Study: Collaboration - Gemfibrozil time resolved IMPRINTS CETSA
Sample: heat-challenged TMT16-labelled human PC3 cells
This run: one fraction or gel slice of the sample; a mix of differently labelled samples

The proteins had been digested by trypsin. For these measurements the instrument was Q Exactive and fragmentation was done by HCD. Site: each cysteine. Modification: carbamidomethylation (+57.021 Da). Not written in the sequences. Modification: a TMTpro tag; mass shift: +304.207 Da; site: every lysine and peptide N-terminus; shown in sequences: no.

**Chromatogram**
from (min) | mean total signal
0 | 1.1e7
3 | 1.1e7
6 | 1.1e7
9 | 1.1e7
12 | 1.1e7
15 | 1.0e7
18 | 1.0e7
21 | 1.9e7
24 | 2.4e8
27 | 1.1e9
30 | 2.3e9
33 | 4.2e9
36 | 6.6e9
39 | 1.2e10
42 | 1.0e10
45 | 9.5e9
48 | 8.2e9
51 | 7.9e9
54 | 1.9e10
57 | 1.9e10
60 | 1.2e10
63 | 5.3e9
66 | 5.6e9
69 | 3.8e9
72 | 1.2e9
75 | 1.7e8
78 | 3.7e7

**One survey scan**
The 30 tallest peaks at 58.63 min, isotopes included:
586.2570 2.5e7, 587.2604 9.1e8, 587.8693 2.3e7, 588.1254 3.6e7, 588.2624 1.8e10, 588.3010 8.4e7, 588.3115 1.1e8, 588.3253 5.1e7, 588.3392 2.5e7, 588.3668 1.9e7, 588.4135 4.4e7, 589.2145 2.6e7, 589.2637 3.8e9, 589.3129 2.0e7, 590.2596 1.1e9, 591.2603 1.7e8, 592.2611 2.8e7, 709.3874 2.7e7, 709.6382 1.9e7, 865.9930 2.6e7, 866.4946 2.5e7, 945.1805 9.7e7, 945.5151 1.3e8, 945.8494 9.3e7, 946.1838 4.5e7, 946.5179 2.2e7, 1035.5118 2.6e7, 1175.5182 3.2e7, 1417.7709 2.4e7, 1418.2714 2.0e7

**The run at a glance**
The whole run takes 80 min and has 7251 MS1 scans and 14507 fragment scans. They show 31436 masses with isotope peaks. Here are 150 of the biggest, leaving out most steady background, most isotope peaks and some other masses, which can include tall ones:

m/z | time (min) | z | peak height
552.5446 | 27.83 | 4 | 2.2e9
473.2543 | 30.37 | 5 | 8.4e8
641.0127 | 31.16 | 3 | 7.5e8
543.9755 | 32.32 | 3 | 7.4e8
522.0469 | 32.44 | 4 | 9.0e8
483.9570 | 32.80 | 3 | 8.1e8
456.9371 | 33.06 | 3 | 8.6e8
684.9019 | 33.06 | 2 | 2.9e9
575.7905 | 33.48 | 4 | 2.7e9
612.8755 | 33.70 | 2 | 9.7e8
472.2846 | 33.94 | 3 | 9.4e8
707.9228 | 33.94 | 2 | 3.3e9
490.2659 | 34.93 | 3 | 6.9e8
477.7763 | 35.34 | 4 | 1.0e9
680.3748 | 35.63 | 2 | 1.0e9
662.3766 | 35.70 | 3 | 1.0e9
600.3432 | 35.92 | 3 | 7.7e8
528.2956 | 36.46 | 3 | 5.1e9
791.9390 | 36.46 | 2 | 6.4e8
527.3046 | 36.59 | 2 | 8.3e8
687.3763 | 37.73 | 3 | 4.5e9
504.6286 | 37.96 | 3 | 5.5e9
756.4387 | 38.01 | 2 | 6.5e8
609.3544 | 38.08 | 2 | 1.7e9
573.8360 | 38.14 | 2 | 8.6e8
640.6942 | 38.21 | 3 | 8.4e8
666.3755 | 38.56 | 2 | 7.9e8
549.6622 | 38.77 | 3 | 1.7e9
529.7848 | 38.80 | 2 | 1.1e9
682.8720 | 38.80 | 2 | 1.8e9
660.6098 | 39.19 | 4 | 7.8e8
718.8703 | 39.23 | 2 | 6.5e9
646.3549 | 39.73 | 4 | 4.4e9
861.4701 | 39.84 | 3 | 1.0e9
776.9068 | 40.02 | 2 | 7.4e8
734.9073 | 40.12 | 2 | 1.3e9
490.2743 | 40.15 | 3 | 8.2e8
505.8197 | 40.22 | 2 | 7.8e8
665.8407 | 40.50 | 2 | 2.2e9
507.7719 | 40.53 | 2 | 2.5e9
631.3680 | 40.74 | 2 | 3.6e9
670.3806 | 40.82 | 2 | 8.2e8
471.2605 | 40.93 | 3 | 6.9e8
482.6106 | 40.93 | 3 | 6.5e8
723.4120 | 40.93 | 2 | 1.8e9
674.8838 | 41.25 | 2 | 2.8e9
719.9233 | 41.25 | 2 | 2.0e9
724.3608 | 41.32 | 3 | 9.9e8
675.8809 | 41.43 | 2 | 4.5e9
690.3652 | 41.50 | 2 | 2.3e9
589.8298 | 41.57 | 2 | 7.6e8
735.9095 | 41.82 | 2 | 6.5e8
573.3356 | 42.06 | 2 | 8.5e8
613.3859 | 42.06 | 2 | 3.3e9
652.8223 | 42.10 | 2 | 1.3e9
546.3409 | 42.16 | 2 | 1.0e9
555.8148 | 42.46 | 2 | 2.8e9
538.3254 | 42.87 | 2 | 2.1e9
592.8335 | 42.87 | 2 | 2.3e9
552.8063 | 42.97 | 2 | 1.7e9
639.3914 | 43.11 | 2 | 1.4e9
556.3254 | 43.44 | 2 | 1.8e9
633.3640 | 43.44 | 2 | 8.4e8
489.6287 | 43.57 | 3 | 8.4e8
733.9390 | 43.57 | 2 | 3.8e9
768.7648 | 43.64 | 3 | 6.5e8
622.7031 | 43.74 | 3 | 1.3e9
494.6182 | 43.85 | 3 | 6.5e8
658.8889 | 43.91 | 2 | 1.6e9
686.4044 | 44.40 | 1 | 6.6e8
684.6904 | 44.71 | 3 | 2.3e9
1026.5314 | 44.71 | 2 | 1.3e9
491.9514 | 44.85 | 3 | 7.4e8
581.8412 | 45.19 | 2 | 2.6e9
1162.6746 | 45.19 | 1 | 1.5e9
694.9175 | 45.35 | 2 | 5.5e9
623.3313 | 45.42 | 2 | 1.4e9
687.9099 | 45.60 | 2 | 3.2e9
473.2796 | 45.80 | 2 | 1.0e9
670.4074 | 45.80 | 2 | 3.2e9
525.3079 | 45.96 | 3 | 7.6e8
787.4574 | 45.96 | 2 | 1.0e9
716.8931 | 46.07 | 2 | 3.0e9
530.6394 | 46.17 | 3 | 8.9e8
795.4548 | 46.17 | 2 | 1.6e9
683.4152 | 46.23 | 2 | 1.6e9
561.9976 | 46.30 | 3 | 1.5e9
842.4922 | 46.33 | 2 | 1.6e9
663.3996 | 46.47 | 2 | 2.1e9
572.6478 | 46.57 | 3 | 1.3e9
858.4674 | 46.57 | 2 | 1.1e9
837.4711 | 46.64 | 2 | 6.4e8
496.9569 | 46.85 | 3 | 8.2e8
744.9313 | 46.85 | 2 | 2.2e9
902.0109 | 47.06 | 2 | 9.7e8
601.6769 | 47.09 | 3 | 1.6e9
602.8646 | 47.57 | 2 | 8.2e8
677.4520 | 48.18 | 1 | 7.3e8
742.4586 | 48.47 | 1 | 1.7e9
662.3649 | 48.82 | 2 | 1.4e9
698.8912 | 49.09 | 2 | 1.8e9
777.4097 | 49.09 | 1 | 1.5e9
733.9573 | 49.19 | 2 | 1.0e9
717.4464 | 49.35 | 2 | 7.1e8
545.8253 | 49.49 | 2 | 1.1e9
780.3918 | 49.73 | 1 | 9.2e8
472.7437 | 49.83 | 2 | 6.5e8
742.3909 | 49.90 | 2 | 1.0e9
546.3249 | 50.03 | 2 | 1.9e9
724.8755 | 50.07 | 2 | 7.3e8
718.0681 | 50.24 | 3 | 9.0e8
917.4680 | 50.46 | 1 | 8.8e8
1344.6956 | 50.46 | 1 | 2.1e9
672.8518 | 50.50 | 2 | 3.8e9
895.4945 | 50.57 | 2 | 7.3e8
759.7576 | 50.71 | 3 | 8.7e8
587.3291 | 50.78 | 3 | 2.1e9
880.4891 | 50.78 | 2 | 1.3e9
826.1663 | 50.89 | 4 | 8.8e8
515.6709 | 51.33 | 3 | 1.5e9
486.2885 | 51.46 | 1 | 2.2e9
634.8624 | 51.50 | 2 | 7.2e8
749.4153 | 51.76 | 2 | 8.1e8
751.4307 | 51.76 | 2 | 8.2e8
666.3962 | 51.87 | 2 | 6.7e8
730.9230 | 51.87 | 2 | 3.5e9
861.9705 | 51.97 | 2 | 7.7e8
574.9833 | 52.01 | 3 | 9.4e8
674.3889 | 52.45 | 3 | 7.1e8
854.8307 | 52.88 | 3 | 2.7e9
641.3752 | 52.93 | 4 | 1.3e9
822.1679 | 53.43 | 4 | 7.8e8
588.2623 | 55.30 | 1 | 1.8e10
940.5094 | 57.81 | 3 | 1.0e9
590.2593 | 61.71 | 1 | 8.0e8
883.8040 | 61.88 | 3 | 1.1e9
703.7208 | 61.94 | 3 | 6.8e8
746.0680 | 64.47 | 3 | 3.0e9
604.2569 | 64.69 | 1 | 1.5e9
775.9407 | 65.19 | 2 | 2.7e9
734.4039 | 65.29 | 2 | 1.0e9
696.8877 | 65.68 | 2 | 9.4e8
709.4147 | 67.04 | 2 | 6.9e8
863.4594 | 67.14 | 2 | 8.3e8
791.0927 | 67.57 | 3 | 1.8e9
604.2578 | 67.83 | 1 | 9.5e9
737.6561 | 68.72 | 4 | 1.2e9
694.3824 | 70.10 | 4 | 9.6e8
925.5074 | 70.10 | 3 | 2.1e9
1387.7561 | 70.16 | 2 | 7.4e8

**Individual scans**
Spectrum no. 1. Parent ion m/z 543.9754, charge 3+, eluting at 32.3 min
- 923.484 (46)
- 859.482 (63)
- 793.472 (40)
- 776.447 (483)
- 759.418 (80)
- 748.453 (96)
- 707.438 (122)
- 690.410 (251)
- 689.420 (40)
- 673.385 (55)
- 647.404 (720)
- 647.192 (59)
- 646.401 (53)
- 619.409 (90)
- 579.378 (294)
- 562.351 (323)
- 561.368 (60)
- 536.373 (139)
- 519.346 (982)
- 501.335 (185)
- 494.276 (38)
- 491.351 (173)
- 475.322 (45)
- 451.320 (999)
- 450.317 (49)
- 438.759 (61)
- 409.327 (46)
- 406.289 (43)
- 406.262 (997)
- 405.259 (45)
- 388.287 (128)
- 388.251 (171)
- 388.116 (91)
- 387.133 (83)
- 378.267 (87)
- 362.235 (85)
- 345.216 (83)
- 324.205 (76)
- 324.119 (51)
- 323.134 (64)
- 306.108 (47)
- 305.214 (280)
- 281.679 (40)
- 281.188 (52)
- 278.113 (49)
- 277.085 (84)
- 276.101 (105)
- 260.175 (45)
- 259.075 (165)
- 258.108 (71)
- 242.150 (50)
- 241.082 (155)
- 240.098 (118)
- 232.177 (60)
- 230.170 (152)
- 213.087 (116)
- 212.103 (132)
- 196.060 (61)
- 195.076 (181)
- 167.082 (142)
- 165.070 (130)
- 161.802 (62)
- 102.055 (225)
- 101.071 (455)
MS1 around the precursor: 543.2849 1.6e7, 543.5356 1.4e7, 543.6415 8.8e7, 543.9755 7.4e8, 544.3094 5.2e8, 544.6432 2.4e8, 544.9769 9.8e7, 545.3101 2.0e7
Peptide: TIQEM(ox)QQK [firm, 99%]
From: Alpha-actinin-4 (ACTN4, O43707)
Assignments:
451.320	y1
406.262	b1
519.346	b2
647.404	b3
776.447	b4
101.071	immonium Q
562.351	y2-NH3
579.378	y2
305.214	whole tag
690.410	y3-NH3
102.055	immonium E
501.335	b2-H2O
491.351	a2
259.075	EM(ox)-H2O internal
707.438	y3
240.098	QE-H2O internal
276.101	M(ox)Q internal
748.453	a4
619.409	a3
378.267	a1
277.085	EM(ox) internal
759.418	b4-NH3
258.108	QE internal
859.482	b5-CH4SO
561.368	y2-H2O
242.150	IQ internal
923.484	b5
281.679	y2-NH3++

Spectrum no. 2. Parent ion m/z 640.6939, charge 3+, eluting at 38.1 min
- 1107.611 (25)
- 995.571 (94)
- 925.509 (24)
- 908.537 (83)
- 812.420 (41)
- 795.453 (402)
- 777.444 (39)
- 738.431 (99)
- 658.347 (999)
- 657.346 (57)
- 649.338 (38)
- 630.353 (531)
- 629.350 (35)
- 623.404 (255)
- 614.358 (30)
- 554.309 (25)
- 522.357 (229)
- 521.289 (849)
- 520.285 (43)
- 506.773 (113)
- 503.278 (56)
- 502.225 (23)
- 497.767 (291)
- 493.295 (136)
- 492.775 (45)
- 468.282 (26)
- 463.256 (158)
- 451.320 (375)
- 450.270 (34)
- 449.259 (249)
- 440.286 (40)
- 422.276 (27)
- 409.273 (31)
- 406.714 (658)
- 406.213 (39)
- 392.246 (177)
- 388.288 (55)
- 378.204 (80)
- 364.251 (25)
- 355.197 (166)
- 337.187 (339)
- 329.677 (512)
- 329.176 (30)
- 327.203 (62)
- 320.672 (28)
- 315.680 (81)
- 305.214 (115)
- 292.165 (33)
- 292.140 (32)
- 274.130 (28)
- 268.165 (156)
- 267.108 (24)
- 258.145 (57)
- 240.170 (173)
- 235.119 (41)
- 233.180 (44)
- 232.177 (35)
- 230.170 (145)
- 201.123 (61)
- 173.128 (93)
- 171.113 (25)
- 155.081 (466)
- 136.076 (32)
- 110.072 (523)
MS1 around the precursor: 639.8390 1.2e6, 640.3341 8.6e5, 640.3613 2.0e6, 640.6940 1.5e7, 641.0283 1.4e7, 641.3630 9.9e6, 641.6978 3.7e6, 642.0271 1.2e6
Peptide: SEHPGLSIGDTAK [firm, 99%]
From: High mobility group protein B2 (HMGB2, P26583)
Assignments:
658.347	b3
521.289	b2
406.714	b5++
630.353	a3
110.072	immonium H
329.677	b3++
155.081	PG internal
795.453	y5
451.320	y1
497.767	b7-H2O++
623.404	y3
522.357	y2
392.246	b1
355.197	PGLS internal
463.256	b6++
268.165	PGL internal
493.295	a2
305.214	whole tag
506.773	b7++
738.431	y4
995.571	y7
173.128	LS-CO internal
908.537	y6
378.204	b4++
201.123	LS internal
258.145	GLS internal
503.278	b2-H2O
235.119	HP internal
812.420	b5
777.444	y5-H2O
649.338	b10++
292.140	HPG internal
320.672	b3-H2O++
468.282	PGLSI internal
364.251	a1
554.309	b8-H2O++
171.113	GL internal
1107.611	b8-H2O
267.108	EH internal
925.509	b6

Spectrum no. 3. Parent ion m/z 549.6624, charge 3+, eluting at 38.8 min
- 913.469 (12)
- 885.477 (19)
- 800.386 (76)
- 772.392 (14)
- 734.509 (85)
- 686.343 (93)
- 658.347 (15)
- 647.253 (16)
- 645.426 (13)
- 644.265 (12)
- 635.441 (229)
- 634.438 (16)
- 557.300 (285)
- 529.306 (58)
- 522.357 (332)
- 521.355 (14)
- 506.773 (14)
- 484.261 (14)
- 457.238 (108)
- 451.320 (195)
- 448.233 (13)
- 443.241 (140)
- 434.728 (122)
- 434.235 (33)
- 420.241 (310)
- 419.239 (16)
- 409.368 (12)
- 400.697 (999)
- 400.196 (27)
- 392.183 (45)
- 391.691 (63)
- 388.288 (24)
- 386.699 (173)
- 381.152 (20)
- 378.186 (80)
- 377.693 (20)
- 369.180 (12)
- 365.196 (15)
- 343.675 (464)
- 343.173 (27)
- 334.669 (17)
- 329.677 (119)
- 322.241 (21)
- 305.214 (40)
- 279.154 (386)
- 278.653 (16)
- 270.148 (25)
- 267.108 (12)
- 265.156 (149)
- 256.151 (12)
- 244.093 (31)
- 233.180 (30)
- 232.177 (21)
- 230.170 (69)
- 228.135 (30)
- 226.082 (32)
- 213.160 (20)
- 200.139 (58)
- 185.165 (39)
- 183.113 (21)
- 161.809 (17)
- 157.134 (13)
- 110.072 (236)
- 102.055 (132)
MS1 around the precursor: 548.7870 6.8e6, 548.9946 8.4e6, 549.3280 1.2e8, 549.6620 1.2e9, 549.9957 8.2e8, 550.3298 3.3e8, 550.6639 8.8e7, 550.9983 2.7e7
Peptide: DHENIVIAK [firm, 99%]
From: Protein disulfide-isomerase (P4HB, P07237)
Assignments:
400.697	b4++
343.675	b3++
279.154	b2++
522.357	y2
420.241	b1
557.300	b2
110.072	immonium H
635.441	y3
451.320	y1
102.055	immonium E
457.238	b5++
686.343	b3
734.509	y4
800.386	b4
391.691	b4-H2O++
529.306	a2
200.139	NI-CO internal
392.183	b4-NH3++
305.214	whole tag
185.165	IV-CO internal
226.082	EN-H2O internal
244.093	EN internal
228.135	NI internal
270.148	b2-H2O++
381.152	HEN internal
213.160	IV internal
885.477	a5
334.669	b3-H2O++
658.347	a3
772.392	a4
506.773	b6++
448.233	b5-H2O++
267.108	HE internal
913.469	b5

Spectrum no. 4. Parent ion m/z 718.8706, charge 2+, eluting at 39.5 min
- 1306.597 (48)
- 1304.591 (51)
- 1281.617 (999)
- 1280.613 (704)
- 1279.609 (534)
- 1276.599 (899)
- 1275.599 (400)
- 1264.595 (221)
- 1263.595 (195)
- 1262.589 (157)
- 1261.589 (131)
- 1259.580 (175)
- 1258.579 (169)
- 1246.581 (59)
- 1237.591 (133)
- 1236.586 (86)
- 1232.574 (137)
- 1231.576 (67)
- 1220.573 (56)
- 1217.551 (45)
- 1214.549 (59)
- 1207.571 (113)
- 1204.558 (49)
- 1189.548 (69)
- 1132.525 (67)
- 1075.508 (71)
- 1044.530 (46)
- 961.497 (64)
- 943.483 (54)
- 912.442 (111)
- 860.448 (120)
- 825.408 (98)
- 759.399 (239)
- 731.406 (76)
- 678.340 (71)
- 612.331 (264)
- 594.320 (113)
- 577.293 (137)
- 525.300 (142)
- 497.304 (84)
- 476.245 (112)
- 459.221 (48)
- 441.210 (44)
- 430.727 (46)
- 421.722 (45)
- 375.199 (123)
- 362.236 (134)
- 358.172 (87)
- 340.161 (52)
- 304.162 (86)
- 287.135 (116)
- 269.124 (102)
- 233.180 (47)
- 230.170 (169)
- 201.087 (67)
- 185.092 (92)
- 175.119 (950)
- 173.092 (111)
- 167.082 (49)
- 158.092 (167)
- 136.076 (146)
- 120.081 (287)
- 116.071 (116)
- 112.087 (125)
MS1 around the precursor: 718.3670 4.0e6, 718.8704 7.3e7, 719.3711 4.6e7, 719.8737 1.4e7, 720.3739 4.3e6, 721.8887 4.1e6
Peptide: GYSFTTTAER [firm, 99%]
From: Actin, cytoplasmic 2 (ACTG1, P63261) (or a close relative)
Assignments:
175.119	y1
120.081	immonium F
612.331	b3
759.399	b4
158.092	y1-NH3
136.076	immonium Y
525.300	b2
577.293	y5
362.236	b1
112.087	immonium R-NH3
375.199	y3
860.448	b5
287.135	y2-NH3
594.320	b3-H2O
476.245	y4
912.442	y8
825.408	y7
358.172	y3-NH3
304.162	y2
497.304	a2
731.406	a4
1075.508	y9
678.340	y6
961.497	b6
943.483	b6-H2O
459.221	y4-NH3
1044.530	b7-H2O

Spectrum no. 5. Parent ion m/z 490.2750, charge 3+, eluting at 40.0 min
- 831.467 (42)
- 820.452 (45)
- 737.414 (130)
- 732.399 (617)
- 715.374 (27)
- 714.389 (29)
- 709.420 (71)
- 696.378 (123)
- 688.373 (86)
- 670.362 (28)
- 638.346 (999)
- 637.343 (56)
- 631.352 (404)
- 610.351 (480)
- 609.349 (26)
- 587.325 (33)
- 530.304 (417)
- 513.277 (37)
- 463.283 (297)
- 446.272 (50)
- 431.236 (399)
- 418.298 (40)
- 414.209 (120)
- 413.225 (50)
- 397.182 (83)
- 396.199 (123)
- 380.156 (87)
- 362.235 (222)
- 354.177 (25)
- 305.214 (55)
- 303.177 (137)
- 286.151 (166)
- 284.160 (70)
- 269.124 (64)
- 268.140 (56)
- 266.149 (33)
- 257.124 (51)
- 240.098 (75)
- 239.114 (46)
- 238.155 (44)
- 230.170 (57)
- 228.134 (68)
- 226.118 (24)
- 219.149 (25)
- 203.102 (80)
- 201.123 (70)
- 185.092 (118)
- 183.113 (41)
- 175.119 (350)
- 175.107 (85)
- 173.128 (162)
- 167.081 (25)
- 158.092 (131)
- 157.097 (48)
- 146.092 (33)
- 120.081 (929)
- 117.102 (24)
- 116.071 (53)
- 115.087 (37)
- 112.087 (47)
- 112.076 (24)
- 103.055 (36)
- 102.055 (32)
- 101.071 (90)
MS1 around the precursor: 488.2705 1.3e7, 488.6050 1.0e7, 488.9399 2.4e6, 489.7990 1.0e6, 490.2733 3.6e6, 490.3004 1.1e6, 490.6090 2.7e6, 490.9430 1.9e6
Peptide: GEFVTTVQQR [firm, 99%]
From: Malate dehydrogenase, cytoplasmic (MDH1, P40925)
Assignments:
638.346	b3
120.081	immonium F
732.399	y6
610.351	a3
530.304	y4
631.352	y5
431.236	y3
175.119	y1
463.283	a2
362.235	b1
286.151	y2-NH3
173.128	VT-CO internal
303.177	y2
158.092	y1-NH3
737.414	b4
414.209	y3-NH3
185.092	TT-H2O internal
101.071	immonium Q
175.107	TT-CO internal
203.102	TT internal
709.420	a4
201.123	VT internal
228.134	VQ internal
305.214	whole tag
257.124	QQ internal
413.225	y3-H2O
112.087	immonium R-NH3
820.452	b5-H2O
831.467	y7
183.113	VT-H2O internal
513.277	y4-NH3
102.055	immonium E
714.389	y6-H2O
715.374	y6-NH3

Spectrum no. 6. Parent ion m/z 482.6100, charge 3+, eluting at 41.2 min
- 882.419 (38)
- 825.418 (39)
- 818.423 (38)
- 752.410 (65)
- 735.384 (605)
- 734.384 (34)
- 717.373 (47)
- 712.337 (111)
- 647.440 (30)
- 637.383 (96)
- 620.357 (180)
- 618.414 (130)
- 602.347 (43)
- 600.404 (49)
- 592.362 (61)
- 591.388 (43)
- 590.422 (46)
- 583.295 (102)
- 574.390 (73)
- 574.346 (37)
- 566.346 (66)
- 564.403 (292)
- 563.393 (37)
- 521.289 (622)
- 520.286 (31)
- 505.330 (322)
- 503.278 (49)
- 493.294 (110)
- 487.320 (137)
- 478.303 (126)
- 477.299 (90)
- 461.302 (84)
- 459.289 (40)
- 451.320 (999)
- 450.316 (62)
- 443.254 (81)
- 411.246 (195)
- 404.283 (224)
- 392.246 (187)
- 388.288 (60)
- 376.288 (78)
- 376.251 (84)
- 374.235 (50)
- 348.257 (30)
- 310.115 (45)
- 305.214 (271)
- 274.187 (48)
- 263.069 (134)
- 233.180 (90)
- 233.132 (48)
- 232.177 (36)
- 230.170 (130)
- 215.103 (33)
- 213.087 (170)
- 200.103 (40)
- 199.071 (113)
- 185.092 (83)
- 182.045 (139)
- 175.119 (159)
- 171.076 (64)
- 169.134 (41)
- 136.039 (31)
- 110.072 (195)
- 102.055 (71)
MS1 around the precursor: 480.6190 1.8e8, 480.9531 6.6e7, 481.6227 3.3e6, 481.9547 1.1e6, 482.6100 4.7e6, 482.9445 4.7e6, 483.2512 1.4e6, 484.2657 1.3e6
Peptide: SEVDM(ox)LK [firm, 99%]
From: Annexin A2 (ANXA2, P07355) (or a close relative)
Assignments:
451.320	y1
521.289	b2
735.384	b4
564.403	y2
305.214	whole tag
392.246	b1
620.357	b3
263.069	DM(ox) internal
493.294	a2
102.055	immonium E
592.362	a3
503.278	b2-H2O
717.373	b4-H2O
602.347	b3-H2O
818.423	b5-CH4SO
882.419	b5
215.103	VD internal
647.440	y3-CH4SO

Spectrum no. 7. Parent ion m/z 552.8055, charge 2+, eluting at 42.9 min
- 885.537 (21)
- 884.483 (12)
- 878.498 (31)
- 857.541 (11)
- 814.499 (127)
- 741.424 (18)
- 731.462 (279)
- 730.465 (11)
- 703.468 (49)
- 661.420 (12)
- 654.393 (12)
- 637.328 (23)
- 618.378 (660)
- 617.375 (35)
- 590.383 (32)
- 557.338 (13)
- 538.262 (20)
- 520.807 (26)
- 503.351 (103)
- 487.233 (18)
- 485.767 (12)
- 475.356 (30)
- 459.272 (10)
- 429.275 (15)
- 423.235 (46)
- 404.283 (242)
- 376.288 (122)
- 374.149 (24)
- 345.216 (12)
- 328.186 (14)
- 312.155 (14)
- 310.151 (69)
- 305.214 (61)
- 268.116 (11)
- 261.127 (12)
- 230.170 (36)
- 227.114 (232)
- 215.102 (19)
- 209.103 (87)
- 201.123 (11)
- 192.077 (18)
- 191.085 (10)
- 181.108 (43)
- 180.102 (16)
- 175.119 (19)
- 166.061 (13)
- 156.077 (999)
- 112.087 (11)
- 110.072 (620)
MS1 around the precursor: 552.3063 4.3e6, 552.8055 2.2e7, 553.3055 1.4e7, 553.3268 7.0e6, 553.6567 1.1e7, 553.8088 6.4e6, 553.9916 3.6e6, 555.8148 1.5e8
Peptide: VVDLM(ox)AH [firm, 99%]
From: Glyceraldehyde-3-phosphate dehydrogenase (GAPDH, P04406)
Assignments:
156.077	y1
618.378	b3
110.072	immonium H
731.462	b4
404.283	b1
227.114	y2
814.499	b5-CH4SO
376.288	a1
503.351	b2
209.103	y2-H2O
310.151	y3-CH4SO
305.214	whole tag
703.468	a4
423.235	y4-CH4SO
590.383	a3
878.498	b5
475.356	a2
520.807	parent-CH4SO++
374.149	y3
637.328	y6-CH4SO
885.537	b6-CH4SO
538.262	y5-CH4SO
215.102	VD internal
487.233	y4
328.186	VDL internal
261.127	LM(ox) internal

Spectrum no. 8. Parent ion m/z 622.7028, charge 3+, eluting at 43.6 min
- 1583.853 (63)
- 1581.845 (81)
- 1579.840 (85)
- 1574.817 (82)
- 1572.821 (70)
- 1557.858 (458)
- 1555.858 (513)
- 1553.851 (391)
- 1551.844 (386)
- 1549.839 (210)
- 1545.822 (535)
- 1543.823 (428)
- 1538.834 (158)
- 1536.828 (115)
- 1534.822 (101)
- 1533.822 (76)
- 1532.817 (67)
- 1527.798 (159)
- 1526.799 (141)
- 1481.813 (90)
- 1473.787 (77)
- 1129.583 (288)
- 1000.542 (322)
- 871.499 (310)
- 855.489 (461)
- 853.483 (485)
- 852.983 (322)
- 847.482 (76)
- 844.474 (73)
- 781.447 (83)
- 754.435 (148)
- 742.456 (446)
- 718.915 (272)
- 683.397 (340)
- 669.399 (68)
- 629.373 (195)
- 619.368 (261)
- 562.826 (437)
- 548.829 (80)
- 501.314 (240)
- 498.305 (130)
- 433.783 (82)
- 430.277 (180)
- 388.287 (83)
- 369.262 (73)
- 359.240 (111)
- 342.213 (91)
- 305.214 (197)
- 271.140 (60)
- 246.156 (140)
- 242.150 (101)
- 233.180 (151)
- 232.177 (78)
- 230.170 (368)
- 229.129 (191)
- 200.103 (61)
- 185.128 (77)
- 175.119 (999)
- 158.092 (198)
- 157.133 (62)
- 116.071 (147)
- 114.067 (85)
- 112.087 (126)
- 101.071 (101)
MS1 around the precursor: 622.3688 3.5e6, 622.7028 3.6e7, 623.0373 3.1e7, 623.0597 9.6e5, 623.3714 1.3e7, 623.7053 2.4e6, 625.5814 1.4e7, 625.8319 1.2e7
Peptide: KEEELQAALAR [firm, 99%]
From: Myosin-9 (MYH9, P35579) (or a close relative)
Assignments:
175.119	y1
853.483	y8-H2O
742.456	y7
562.826	b4++
683.397	b6++
1000.542	y9
871.499	y8
1129.583	y10
718.915	b7++
619.368	b5++
501.314	y5
158.092	y1-NH3
305.214	whole tag
629.373	y6
229.129	y2-NH3
430.277	y4
754.435	b8++
246.156	y2
498.305	b3++
112.087	immonium R-NH3
359.240	y3
242.150	LQ internal
101.071	immonium Q
342.213	y3-NH3
433.783	b2++
185.128	AL internal
369.262	b1++
157.133	AL-CO internal
200.103	QA internal
271.140	QAA internal

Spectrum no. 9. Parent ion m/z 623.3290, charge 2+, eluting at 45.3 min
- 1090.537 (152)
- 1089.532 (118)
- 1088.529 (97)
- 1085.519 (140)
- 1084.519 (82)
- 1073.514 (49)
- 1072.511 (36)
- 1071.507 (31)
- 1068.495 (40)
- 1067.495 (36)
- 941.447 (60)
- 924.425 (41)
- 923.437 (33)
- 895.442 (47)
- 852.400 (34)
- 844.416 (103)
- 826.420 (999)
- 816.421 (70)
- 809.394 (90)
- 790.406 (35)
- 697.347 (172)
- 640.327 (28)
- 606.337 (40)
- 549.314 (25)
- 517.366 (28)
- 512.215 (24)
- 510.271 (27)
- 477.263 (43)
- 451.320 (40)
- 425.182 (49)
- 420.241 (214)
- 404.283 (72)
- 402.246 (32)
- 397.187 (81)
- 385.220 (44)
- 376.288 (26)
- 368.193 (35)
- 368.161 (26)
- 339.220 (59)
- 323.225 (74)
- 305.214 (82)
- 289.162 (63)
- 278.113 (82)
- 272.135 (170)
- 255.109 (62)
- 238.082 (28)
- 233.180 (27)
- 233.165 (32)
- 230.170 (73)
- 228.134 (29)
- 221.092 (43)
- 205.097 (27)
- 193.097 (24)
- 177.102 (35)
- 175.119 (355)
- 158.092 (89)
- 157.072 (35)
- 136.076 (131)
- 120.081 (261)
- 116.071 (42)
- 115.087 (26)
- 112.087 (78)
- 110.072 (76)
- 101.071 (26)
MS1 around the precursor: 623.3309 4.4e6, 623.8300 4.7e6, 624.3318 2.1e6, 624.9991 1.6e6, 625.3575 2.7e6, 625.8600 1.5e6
Peptide: N(deam)GYGFINR [firm, 99%]
From: Y-box-binding protein 1 (YBX1, P67809) (or a close relative)
Assignments:
826.420	y7
175.119	y1
120.081	immonium F
420.241	b1
697.347	b4
272.135	y2-NH3
136.076	immonium Y
844.416	b5
809.394	y7-NH3
158.092	y1-NH3
305.214	whole tag
278.113	GYG internal
112.087	immonium R-NH3
816.421	a5
289.162	y2
425.182	GYGF internal
385.220	y3-NH3
221.092	GY internal
477.263	b2
606.337	y5
177.102	GF-CO internal
402.246	y3
228.134	IN internal
640.327	b3
205.097	GF internal
368.161	YGF internal
549.314	y4
193.097	GY-CO internal

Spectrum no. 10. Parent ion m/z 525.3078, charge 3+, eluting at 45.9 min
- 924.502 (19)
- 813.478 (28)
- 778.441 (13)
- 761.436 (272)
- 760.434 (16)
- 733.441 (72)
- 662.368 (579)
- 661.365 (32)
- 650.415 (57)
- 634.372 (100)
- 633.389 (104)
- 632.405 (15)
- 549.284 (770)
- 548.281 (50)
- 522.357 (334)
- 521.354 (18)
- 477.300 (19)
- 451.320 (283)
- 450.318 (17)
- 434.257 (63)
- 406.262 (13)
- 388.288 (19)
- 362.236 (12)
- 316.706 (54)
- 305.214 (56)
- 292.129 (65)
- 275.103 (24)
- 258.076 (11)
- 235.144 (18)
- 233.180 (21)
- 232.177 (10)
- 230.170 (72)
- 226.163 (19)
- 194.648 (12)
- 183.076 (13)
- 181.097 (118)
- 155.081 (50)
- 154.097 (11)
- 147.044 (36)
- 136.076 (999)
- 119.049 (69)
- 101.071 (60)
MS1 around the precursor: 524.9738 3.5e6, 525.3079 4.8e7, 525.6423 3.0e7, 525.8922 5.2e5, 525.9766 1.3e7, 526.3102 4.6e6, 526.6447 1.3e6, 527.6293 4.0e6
Peptide: EDLVYQAK [firm, 99%]
From: 14-3-3 protein epsilon (YWHAE, P62258)
Assignments:
136.076	immonium Y
549.284	b2
662.368	b3
522.357	y2
451.320	y1
761.436	b4
633.389	y3-NH3
634.372	a3
733.441	a4
292.129	YQ internal
434.257	b1
101.071	immonium Q
650.415	y3
305.214	whole tag
813.478	y4
924.502	b5
226.163	y1++
632.405	y3-H2O
406.262	a1

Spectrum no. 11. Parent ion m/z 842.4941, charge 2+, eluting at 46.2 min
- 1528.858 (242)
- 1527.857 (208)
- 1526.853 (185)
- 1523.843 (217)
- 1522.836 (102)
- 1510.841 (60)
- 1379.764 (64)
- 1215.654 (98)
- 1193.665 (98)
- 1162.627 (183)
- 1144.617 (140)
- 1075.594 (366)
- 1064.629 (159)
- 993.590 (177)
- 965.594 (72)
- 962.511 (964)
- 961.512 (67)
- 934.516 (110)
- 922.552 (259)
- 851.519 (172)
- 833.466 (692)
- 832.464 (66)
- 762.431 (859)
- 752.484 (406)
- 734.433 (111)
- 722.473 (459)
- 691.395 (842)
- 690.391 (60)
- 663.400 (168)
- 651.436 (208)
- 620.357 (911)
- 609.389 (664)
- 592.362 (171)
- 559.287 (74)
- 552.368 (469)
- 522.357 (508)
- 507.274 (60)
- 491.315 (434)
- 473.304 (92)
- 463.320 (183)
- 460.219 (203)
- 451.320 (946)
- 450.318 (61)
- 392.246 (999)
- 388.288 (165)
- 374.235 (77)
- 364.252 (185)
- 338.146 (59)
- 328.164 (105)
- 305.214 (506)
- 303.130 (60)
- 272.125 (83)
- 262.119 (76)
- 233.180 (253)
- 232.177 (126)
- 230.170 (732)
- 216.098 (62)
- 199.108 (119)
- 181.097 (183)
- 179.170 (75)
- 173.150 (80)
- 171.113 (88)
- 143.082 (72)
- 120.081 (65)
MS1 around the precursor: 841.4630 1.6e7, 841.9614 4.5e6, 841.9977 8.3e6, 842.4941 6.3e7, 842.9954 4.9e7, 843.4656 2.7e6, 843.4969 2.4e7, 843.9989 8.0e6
Peptide: SVEAAAELSAK [firm, 99%]
From: Parathymosin (PTMS, P20962)
Assignments:
392.246	b1
962.511	b7
451.320	y1
620.357	b3
762.431	b5
691.395	b4
833.466	b6
609.389	y3
522.357	y2
305.214	whole tag
722.473	y4
491.315	b2
1075.594	b8
922.552	y6
364.252	a1
463.320	a2
1162.627	b9
993.590	y7
851.519	y5
592.362	a3
663.400	a4
1064.629	y8
1144.617	b9-H2O
734.433	a5
934.516	a7
1215.654	b10-H2O
1193.665	y9
473.304	b2-H2O
272.125	EAA internal
143.082	AA internal

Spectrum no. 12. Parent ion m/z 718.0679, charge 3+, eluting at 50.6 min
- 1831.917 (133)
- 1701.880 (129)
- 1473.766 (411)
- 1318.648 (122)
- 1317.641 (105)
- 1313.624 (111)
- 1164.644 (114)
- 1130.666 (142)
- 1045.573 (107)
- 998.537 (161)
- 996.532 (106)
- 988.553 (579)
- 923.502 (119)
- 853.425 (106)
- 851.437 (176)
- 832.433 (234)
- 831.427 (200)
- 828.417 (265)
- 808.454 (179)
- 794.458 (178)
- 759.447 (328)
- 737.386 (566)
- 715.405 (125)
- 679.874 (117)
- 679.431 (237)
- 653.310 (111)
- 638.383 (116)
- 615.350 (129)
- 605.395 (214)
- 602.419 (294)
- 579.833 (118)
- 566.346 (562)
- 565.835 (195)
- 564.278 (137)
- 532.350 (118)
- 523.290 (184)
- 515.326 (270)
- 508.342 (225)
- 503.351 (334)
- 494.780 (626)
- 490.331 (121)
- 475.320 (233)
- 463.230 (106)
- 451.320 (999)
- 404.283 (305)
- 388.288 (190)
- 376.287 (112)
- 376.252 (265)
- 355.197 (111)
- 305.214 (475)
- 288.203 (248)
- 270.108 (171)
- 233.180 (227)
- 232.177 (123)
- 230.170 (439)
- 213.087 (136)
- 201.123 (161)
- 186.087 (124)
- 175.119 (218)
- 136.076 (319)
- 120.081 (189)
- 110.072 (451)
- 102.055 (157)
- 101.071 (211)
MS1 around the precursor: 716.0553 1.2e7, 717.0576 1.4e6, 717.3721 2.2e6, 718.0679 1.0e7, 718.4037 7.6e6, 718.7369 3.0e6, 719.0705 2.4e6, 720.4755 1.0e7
Peptide: ARPFPDGLAEDIDK [firm, 99%]
From: Elongation factor 2 (EEF2, P13639)
Assignments:
451.320	y1
494.780	b6++
988.553	b6
737.386	b11++
566.346	y2
305.214	whole tag
1473.766	b11
759.447	b4-NH3
515.326	b2-NH3
376.252	b1
679.431	y3
120.081	immonium F
523.290	b7++
794.458	y4
851.437	b13++
270.108	PDG internal
102.055	immonium E
213.087	PD internal
615.350	b9++
1701.880	b13
923.502	y5
532.350	b2
579.833	b8++
679.874	b10++
1164.644	y8
1045.573	b7

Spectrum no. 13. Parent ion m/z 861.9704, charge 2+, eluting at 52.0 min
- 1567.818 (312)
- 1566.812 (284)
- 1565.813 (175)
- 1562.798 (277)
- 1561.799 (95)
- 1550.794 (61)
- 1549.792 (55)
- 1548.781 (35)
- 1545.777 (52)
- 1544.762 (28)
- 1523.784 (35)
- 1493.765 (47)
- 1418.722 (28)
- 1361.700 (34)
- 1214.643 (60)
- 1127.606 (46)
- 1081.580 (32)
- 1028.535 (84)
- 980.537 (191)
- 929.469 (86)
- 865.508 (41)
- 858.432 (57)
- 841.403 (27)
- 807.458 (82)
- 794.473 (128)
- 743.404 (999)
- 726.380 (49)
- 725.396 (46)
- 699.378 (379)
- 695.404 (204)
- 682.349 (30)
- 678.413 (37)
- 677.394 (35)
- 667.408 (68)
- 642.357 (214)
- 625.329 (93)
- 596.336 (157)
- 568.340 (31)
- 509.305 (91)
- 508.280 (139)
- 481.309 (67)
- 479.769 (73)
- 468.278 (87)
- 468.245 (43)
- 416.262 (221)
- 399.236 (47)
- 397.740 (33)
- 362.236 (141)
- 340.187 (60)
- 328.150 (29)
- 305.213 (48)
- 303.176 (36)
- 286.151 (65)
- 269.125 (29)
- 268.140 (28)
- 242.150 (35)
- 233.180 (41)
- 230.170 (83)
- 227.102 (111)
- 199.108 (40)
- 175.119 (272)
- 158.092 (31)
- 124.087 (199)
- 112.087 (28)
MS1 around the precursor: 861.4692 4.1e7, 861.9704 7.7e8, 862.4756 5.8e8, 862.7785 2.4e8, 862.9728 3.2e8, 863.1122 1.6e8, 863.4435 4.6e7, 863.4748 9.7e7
Peptide: GFSVVADTPELQR [firm, 99%]
From: LIM and SH3 domain protein 1 (LASP1, Q14847)
Assignments:
743.404	y6
175.119	y1
416.262	y3
642.357	y5
695.404	b4
980.537	b7
596.336	b3
362.236	b1
794.473	b5
227.102	PE internal
625.329	y5-NH3
509.305	b2
929.469	y8
1028.535	y9
667.408	a4
481.309	a2
286.151	y2-NH3
340.187	PEL internal
1214.643	y11
858.432	y7
726.380	y6-NH3
305.213	whole tag
399.236	y3-NH3
1127.606	y10
725.396	y6-H2O
468.245	PELQ internal
865.508	b6
199.108	TP internal
303.176	y2
677.394	b4-H2O
242.150	LQ internal
1361.700	y12
1081.580	b8
158.092	y1-NH3
568.340	a3
328.150	TPE internal
112.087	immonium R-NH3
841.403	y7-NH3

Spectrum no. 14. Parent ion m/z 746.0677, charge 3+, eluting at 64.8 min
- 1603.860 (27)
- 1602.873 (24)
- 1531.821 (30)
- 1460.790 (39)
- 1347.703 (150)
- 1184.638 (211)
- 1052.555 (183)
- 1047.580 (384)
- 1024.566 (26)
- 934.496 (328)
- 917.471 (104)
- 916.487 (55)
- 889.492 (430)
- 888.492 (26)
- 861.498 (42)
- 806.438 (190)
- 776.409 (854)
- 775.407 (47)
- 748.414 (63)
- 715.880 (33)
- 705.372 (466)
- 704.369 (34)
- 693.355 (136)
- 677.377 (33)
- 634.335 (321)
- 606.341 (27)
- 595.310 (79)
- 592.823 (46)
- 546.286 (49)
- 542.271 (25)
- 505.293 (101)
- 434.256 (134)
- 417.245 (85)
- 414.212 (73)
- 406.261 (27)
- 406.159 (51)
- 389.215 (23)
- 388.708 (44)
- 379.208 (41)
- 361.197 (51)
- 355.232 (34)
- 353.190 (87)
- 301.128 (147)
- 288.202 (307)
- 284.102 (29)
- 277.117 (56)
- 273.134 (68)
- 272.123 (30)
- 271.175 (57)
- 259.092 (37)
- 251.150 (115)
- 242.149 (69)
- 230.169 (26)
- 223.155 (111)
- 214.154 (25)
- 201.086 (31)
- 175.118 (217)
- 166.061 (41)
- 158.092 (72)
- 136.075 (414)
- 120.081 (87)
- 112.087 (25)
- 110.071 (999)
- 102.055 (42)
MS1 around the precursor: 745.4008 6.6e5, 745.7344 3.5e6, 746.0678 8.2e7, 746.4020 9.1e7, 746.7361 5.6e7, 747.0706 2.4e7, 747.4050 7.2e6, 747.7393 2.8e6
Peptide: EAEAAIYHLQLFEELR [firm, 99%]
From: Pyruvate kinase PKM (PKM, P14618)
Assignments:
110.071	immonium H
776.409	b5
705.372	b4
889.492	b6
136.075	immonium Y
1047.580	y8
934.496	y7
634.335	b3
288.202	y2
175.118	y1
1184.638	y9
806.438	y6
1052.555	b7
1347.703	y10
301.128	YH internal
693.355	y5
434.256	b1
251.150	HL internal
223.155	HL-CO internal
917.471	y7-NH3
505.293	b2
120.081	immonium F
417.245	y3
595.310	b8++
414.212	IYH internal
158.092	y1-NH3
242.149	LQ internal
273.134	YH-CO internal
748.414	a5
271.175	y2-NH3
277.117	FE internal
916.487	y7-H2O
406.159	FEE internal
546.286	y4
592.823	y9++
102.055	immonium E
861.498	a6
379.208	HLQ internal
1460.790	y11
259.092	EE internal
355.232	LQL internal
715.880	b10++
677.377	a4
201.086	AE internal
272.123	AEA internal
1531.821	y12
606.341	a3
406.261	a1
1024.566	a7
542.271	YHLQ internal
112.087	immonium R-NH3
214.154	LQ-CO internal
1602.873	y13
389.215	QLF internal

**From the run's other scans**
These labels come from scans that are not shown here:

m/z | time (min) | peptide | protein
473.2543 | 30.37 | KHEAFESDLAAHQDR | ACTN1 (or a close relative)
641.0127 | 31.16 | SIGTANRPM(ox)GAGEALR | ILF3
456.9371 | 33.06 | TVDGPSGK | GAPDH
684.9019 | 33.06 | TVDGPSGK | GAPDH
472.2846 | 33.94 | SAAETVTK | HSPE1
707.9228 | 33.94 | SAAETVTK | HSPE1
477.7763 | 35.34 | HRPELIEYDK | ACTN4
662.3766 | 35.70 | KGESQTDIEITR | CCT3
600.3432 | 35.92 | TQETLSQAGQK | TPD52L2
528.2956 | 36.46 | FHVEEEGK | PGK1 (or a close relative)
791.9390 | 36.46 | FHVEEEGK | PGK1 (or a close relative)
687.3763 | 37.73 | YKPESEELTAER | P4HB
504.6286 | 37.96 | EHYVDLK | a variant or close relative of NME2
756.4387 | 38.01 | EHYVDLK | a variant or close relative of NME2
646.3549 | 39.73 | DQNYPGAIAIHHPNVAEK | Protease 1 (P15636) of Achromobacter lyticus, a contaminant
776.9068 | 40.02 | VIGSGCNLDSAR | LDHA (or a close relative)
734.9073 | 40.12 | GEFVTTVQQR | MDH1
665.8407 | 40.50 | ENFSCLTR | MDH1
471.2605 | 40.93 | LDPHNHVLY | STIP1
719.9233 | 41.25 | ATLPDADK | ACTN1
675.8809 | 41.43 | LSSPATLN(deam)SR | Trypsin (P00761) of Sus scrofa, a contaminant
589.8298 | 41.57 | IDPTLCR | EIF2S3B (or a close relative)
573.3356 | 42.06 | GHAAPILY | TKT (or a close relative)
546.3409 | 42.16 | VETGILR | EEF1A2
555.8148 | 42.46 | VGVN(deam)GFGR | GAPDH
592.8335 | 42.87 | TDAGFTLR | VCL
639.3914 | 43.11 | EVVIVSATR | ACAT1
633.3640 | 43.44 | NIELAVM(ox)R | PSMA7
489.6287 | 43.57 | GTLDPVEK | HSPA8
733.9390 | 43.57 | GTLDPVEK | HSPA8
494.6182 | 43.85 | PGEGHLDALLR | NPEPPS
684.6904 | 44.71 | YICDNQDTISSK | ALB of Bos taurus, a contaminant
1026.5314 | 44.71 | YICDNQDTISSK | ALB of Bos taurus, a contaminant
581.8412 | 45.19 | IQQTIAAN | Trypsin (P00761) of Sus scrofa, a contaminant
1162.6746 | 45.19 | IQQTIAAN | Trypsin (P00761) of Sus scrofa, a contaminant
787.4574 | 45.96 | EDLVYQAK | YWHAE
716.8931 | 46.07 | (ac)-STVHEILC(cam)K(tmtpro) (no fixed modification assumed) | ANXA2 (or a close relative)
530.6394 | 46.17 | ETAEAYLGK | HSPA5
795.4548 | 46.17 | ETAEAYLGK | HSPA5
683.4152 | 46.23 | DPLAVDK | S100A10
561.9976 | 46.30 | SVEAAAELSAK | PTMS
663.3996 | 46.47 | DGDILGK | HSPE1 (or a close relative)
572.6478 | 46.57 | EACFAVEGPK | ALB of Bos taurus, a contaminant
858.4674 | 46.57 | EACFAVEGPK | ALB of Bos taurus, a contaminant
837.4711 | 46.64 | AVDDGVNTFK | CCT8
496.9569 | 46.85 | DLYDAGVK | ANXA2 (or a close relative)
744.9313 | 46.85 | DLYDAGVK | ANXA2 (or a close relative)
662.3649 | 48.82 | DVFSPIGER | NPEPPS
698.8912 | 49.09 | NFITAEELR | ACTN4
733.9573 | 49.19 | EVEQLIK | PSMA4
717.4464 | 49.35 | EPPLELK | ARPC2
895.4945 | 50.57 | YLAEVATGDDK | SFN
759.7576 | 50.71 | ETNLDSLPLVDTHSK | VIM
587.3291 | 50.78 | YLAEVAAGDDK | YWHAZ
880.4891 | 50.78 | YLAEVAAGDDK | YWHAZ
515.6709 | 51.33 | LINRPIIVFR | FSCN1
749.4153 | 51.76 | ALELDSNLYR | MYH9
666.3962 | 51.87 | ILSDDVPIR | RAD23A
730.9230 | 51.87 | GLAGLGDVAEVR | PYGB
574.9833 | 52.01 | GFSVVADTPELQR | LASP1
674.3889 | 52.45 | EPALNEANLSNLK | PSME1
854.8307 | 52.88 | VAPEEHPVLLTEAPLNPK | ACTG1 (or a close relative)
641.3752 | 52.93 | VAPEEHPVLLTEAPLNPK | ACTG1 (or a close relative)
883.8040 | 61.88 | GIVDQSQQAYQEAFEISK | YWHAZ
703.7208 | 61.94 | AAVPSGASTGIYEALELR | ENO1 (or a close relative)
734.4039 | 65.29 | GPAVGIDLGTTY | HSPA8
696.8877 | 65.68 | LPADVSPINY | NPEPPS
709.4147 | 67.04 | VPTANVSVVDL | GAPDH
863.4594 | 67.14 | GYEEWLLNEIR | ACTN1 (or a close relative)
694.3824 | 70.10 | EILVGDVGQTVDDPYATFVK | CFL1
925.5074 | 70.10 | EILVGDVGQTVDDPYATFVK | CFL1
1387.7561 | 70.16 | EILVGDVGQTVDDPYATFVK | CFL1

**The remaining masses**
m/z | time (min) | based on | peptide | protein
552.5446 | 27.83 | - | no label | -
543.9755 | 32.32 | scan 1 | TIQEM(ox)QQK | ACTN4
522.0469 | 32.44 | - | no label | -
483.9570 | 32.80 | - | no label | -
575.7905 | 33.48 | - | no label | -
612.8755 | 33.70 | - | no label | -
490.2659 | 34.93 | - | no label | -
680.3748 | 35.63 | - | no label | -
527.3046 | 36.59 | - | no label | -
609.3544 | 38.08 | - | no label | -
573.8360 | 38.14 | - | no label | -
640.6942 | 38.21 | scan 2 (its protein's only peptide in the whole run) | SEHPGLSIGDTAK | HMGB2 (rests on one peptide)
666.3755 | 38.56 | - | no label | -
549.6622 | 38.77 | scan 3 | DHENIVIAK | P4HB
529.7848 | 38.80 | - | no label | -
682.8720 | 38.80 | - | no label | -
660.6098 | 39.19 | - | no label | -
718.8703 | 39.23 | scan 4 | GYSFTTTAER | ACTG1 (or a close relative)
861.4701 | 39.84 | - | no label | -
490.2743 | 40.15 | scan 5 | GEFVTTVQQR | MDH1
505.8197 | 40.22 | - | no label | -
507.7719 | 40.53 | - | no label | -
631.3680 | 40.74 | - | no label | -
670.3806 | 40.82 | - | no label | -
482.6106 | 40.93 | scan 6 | SEVDM(ox)LK | ANXA2 (or a close relative)
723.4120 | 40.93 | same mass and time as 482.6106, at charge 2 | SEVDM(ox)LK | ANXA2 (or a close relative)
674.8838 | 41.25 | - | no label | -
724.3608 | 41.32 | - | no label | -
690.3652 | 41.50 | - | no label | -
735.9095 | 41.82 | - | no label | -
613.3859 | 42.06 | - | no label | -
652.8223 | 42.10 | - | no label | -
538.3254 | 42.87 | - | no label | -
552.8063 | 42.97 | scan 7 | VVDLM(ox)AH | GAPDH
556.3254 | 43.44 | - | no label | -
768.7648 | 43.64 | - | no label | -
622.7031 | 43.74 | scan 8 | KEEELQAALAR | MYH9 (or a close relative)
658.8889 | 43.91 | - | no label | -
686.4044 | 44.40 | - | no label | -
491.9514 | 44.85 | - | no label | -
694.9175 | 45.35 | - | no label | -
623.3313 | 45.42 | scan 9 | N(deam)GYGFINR | YBX1 (or a close relative)
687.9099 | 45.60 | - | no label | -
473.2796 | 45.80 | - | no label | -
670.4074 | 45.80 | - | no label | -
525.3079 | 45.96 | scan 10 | EDLVYQAK | YWHAE
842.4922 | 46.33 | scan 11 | SVEAAAELSAK | PTMS
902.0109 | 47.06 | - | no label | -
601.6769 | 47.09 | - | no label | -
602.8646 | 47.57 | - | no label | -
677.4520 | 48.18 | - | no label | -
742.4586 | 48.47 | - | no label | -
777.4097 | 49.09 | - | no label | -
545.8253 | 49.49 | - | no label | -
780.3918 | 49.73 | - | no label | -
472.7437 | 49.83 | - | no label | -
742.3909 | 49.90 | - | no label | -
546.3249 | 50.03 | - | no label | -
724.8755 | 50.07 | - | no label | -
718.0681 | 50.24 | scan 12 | ARPFPDGLAEDIDK | EEF2
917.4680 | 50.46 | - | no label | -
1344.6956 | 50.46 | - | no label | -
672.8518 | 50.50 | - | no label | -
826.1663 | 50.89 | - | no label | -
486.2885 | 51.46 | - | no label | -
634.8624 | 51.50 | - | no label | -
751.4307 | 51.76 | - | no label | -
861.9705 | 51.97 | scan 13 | GFSVVADTPELQR | LASP1
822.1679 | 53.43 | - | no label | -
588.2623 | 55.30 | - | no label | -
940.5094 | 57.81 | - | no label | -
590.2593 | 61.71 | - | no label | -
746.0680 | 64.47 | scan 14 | EAEAAIYHLQLFEELR | PKM
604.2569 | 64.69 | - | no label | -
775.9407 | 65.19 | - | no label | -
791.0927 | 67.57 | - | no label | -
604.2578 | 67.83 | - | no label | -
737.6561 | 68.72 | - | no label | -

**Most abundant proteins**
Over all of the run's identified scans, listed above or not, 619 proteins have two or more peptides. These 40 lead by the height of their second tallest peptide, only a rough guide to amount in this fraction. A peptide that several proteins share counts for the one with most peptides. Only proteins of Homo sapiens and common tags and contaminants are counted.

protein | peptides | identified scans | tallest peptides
Protease 1 (P15636, Achromobacter lyticus), a common contaminant | 13 | 36 | 4.4e9 3.5e9 2.0e8
Glyceraldehyde-3-phosphate dehydrogenase (GAPDH, P04406) | 13 | 33 | 2.9e9 2.8e9 1.7e9
Actin, cytoplasmic 2 (ACTG1, P63261) (or a close relative) | 23 | 43 | 6.5e9 2.7e9 3.2e8
Trypsin (P00761, Sus scrofa), a common contaminant | 10 | 28 | 4.5e9 2.6e9 3.8e8
Annexin A2 (ANXA2, P07355) | 9 | 19 | 3.0e9 2.2e9 6.5e8
10 kDa heat shock protein, mitochondrial (HSPE1, P61604) | 3 | 10 | 3.3e9 2.1e9 1.2e7
Protein disulfide-isomerase (P4HB, P07237) | 8 | 16 | 4.5e9 1.7e9 3.3e8
Neuroblast differentiation-associated protein AHNAK (AHNAK, Q09666) | 32 | 53 | 1.9e9 1.4e9 3.5e8
Albumin (ALB, P02769, Bos taurus), a common contaminant | 21 | 30 | 2.3e9 1.3e9 1.1e8
Malate dehydrogenase, cytoplasmic (MDH1, P40925) | 9 | 15 | 2.2e9 1.3e9 2.2e8
14-3-3 protein zeta/delta (YWHAZ, P63104) | 7 | 19 | 2.1e9 1.1e9 1.1e8
Heat shock cognate 71 kDa protein (HSPA8, P11142) | 23 | 45 | 3.8e9 1.0e9 6.0e8
Alpha-actinin-4 (ACTN4, O43707) | 14 | 22 | 1.8e9 1.0e9 7.4e8
Puromycin-sensitive aminopeptidase (NPEPPS, P55786) | 9 | 15 | 1.4e9 9.4e8 6.5e8
Endoplasmic reticulum chaperone BiP (HSPA5, P11021) | 6 | 13 | 1.2e9 8.9e8 1.4e8
Alpha-actinin-1 (ACTN1, P12814) | 24 | 72 | 2.0e9 8.4e8 8.3e8
Glycogen phosphorylase, brain form (PYGB, P11216) | 20 | 40 | 3.5e9 8.1e8 4.0e8
Myosin-9 (MYH9, P35579) | 17 | 34 | 1.3e9 8.1e8 2.2e8
Pyruvate kinase PKM (PKM, P14618) | 20 | 59 | 3.0e9 7.5e8 2.6e8
T-complex protein 1 subunit theta (CCT8, P50990) | 10 | 17 | 9.5e8 6.4e8 2.1e8
T-complex protein 1 subunit gamma (CCT3, P49368) | 4 | 7 | 1.0e9 5.7e8 3.3e8
Transketolase (TKT, P29401) | 15 | 19 | 8.5e8 5.1e8 2.2e8
Malate dehydrogenase, mitochondrial (MDH2, P40926) | 5 | 8 | 1.2e9 5.1e8 1.7e8
Elongation factor 2 (EEF2, P13639) | 11 | 20 | 9.0e8 4.9e8 1.5e8
Isoform 5 of Calpastatin (CAST, P20810-5) | 5 | 9 | 5.7e8 4.7e8 1.1e7
Vinculin (VCL, P18206) | 33 | 57 | 2.3e9 4.6e8 2.5e8
Vacuolar protein sorting-associated protein 29 (VPS29, Q9UBQ0) | 2 | 4 | 5.9e8 4.6e8
Proteasome subunit alpha type-2 (PSMA2, P25787) | 3 | 6 | 5.4e8 4.4e8 3.2e6
Vimentin (VIM, P08670) | 7 | 10 | 8.7e8 4.3e8 1.9e8
Retinaldehyde dehydrogenase 3 (ALDH1A3, P47895) | 8 | 18 | 5.5e8 4.2e8 2.0e8
Stress-induced-phosphoprotein 1 (STIP1, P31948) | 5 | 8 | 6.9e8 4.1e8 4.6e7
T-complex protein 1 subunit epsilon (CCT5, P48643) | 10 | 14 | 5.2e8 3.7e8 1.5e8
Cysteine-rich protein 2 (CRIP2, P52943) | 8 | 12 | 3.6e8 3.5e8 1.2e8
Phosphoglycerate kinase 1 (PGK1, P00558) | 10 | 20 | 5.1e9 3.4e8 2.0e8
Isoform 2 of Tropomyosin alpha-3 chain (TPM3, P06753-2) | 6 | 12 | 9.1e8 3.4e8 1.7e8
Alpha-2-HS-glycoprotein (AHSG, P12763, Bos taurus), a common contaminant | 3 | 7 | 4.3e8 3.3e8 1.3e7
Alpha-enolase (ENO1, P06733) | 10 | 23 | 6.8e8 3.2e8 2.8e8
U6 snRNA-associated Sm-like protein LSm8 (LSM8, O95777) | 2 | 3 | 3.8e8 3.1e8
Nucleoside diphosphate kinase B (NME2, P22392) (or a close relative) | 5 | 10 | 5.5e9 2.8e8 1.1e8
ATP-dependent RNA helicase DHX15 (DHX15, O43143) | 5 | 9 | 3.0e8 2.6e8 1.9e8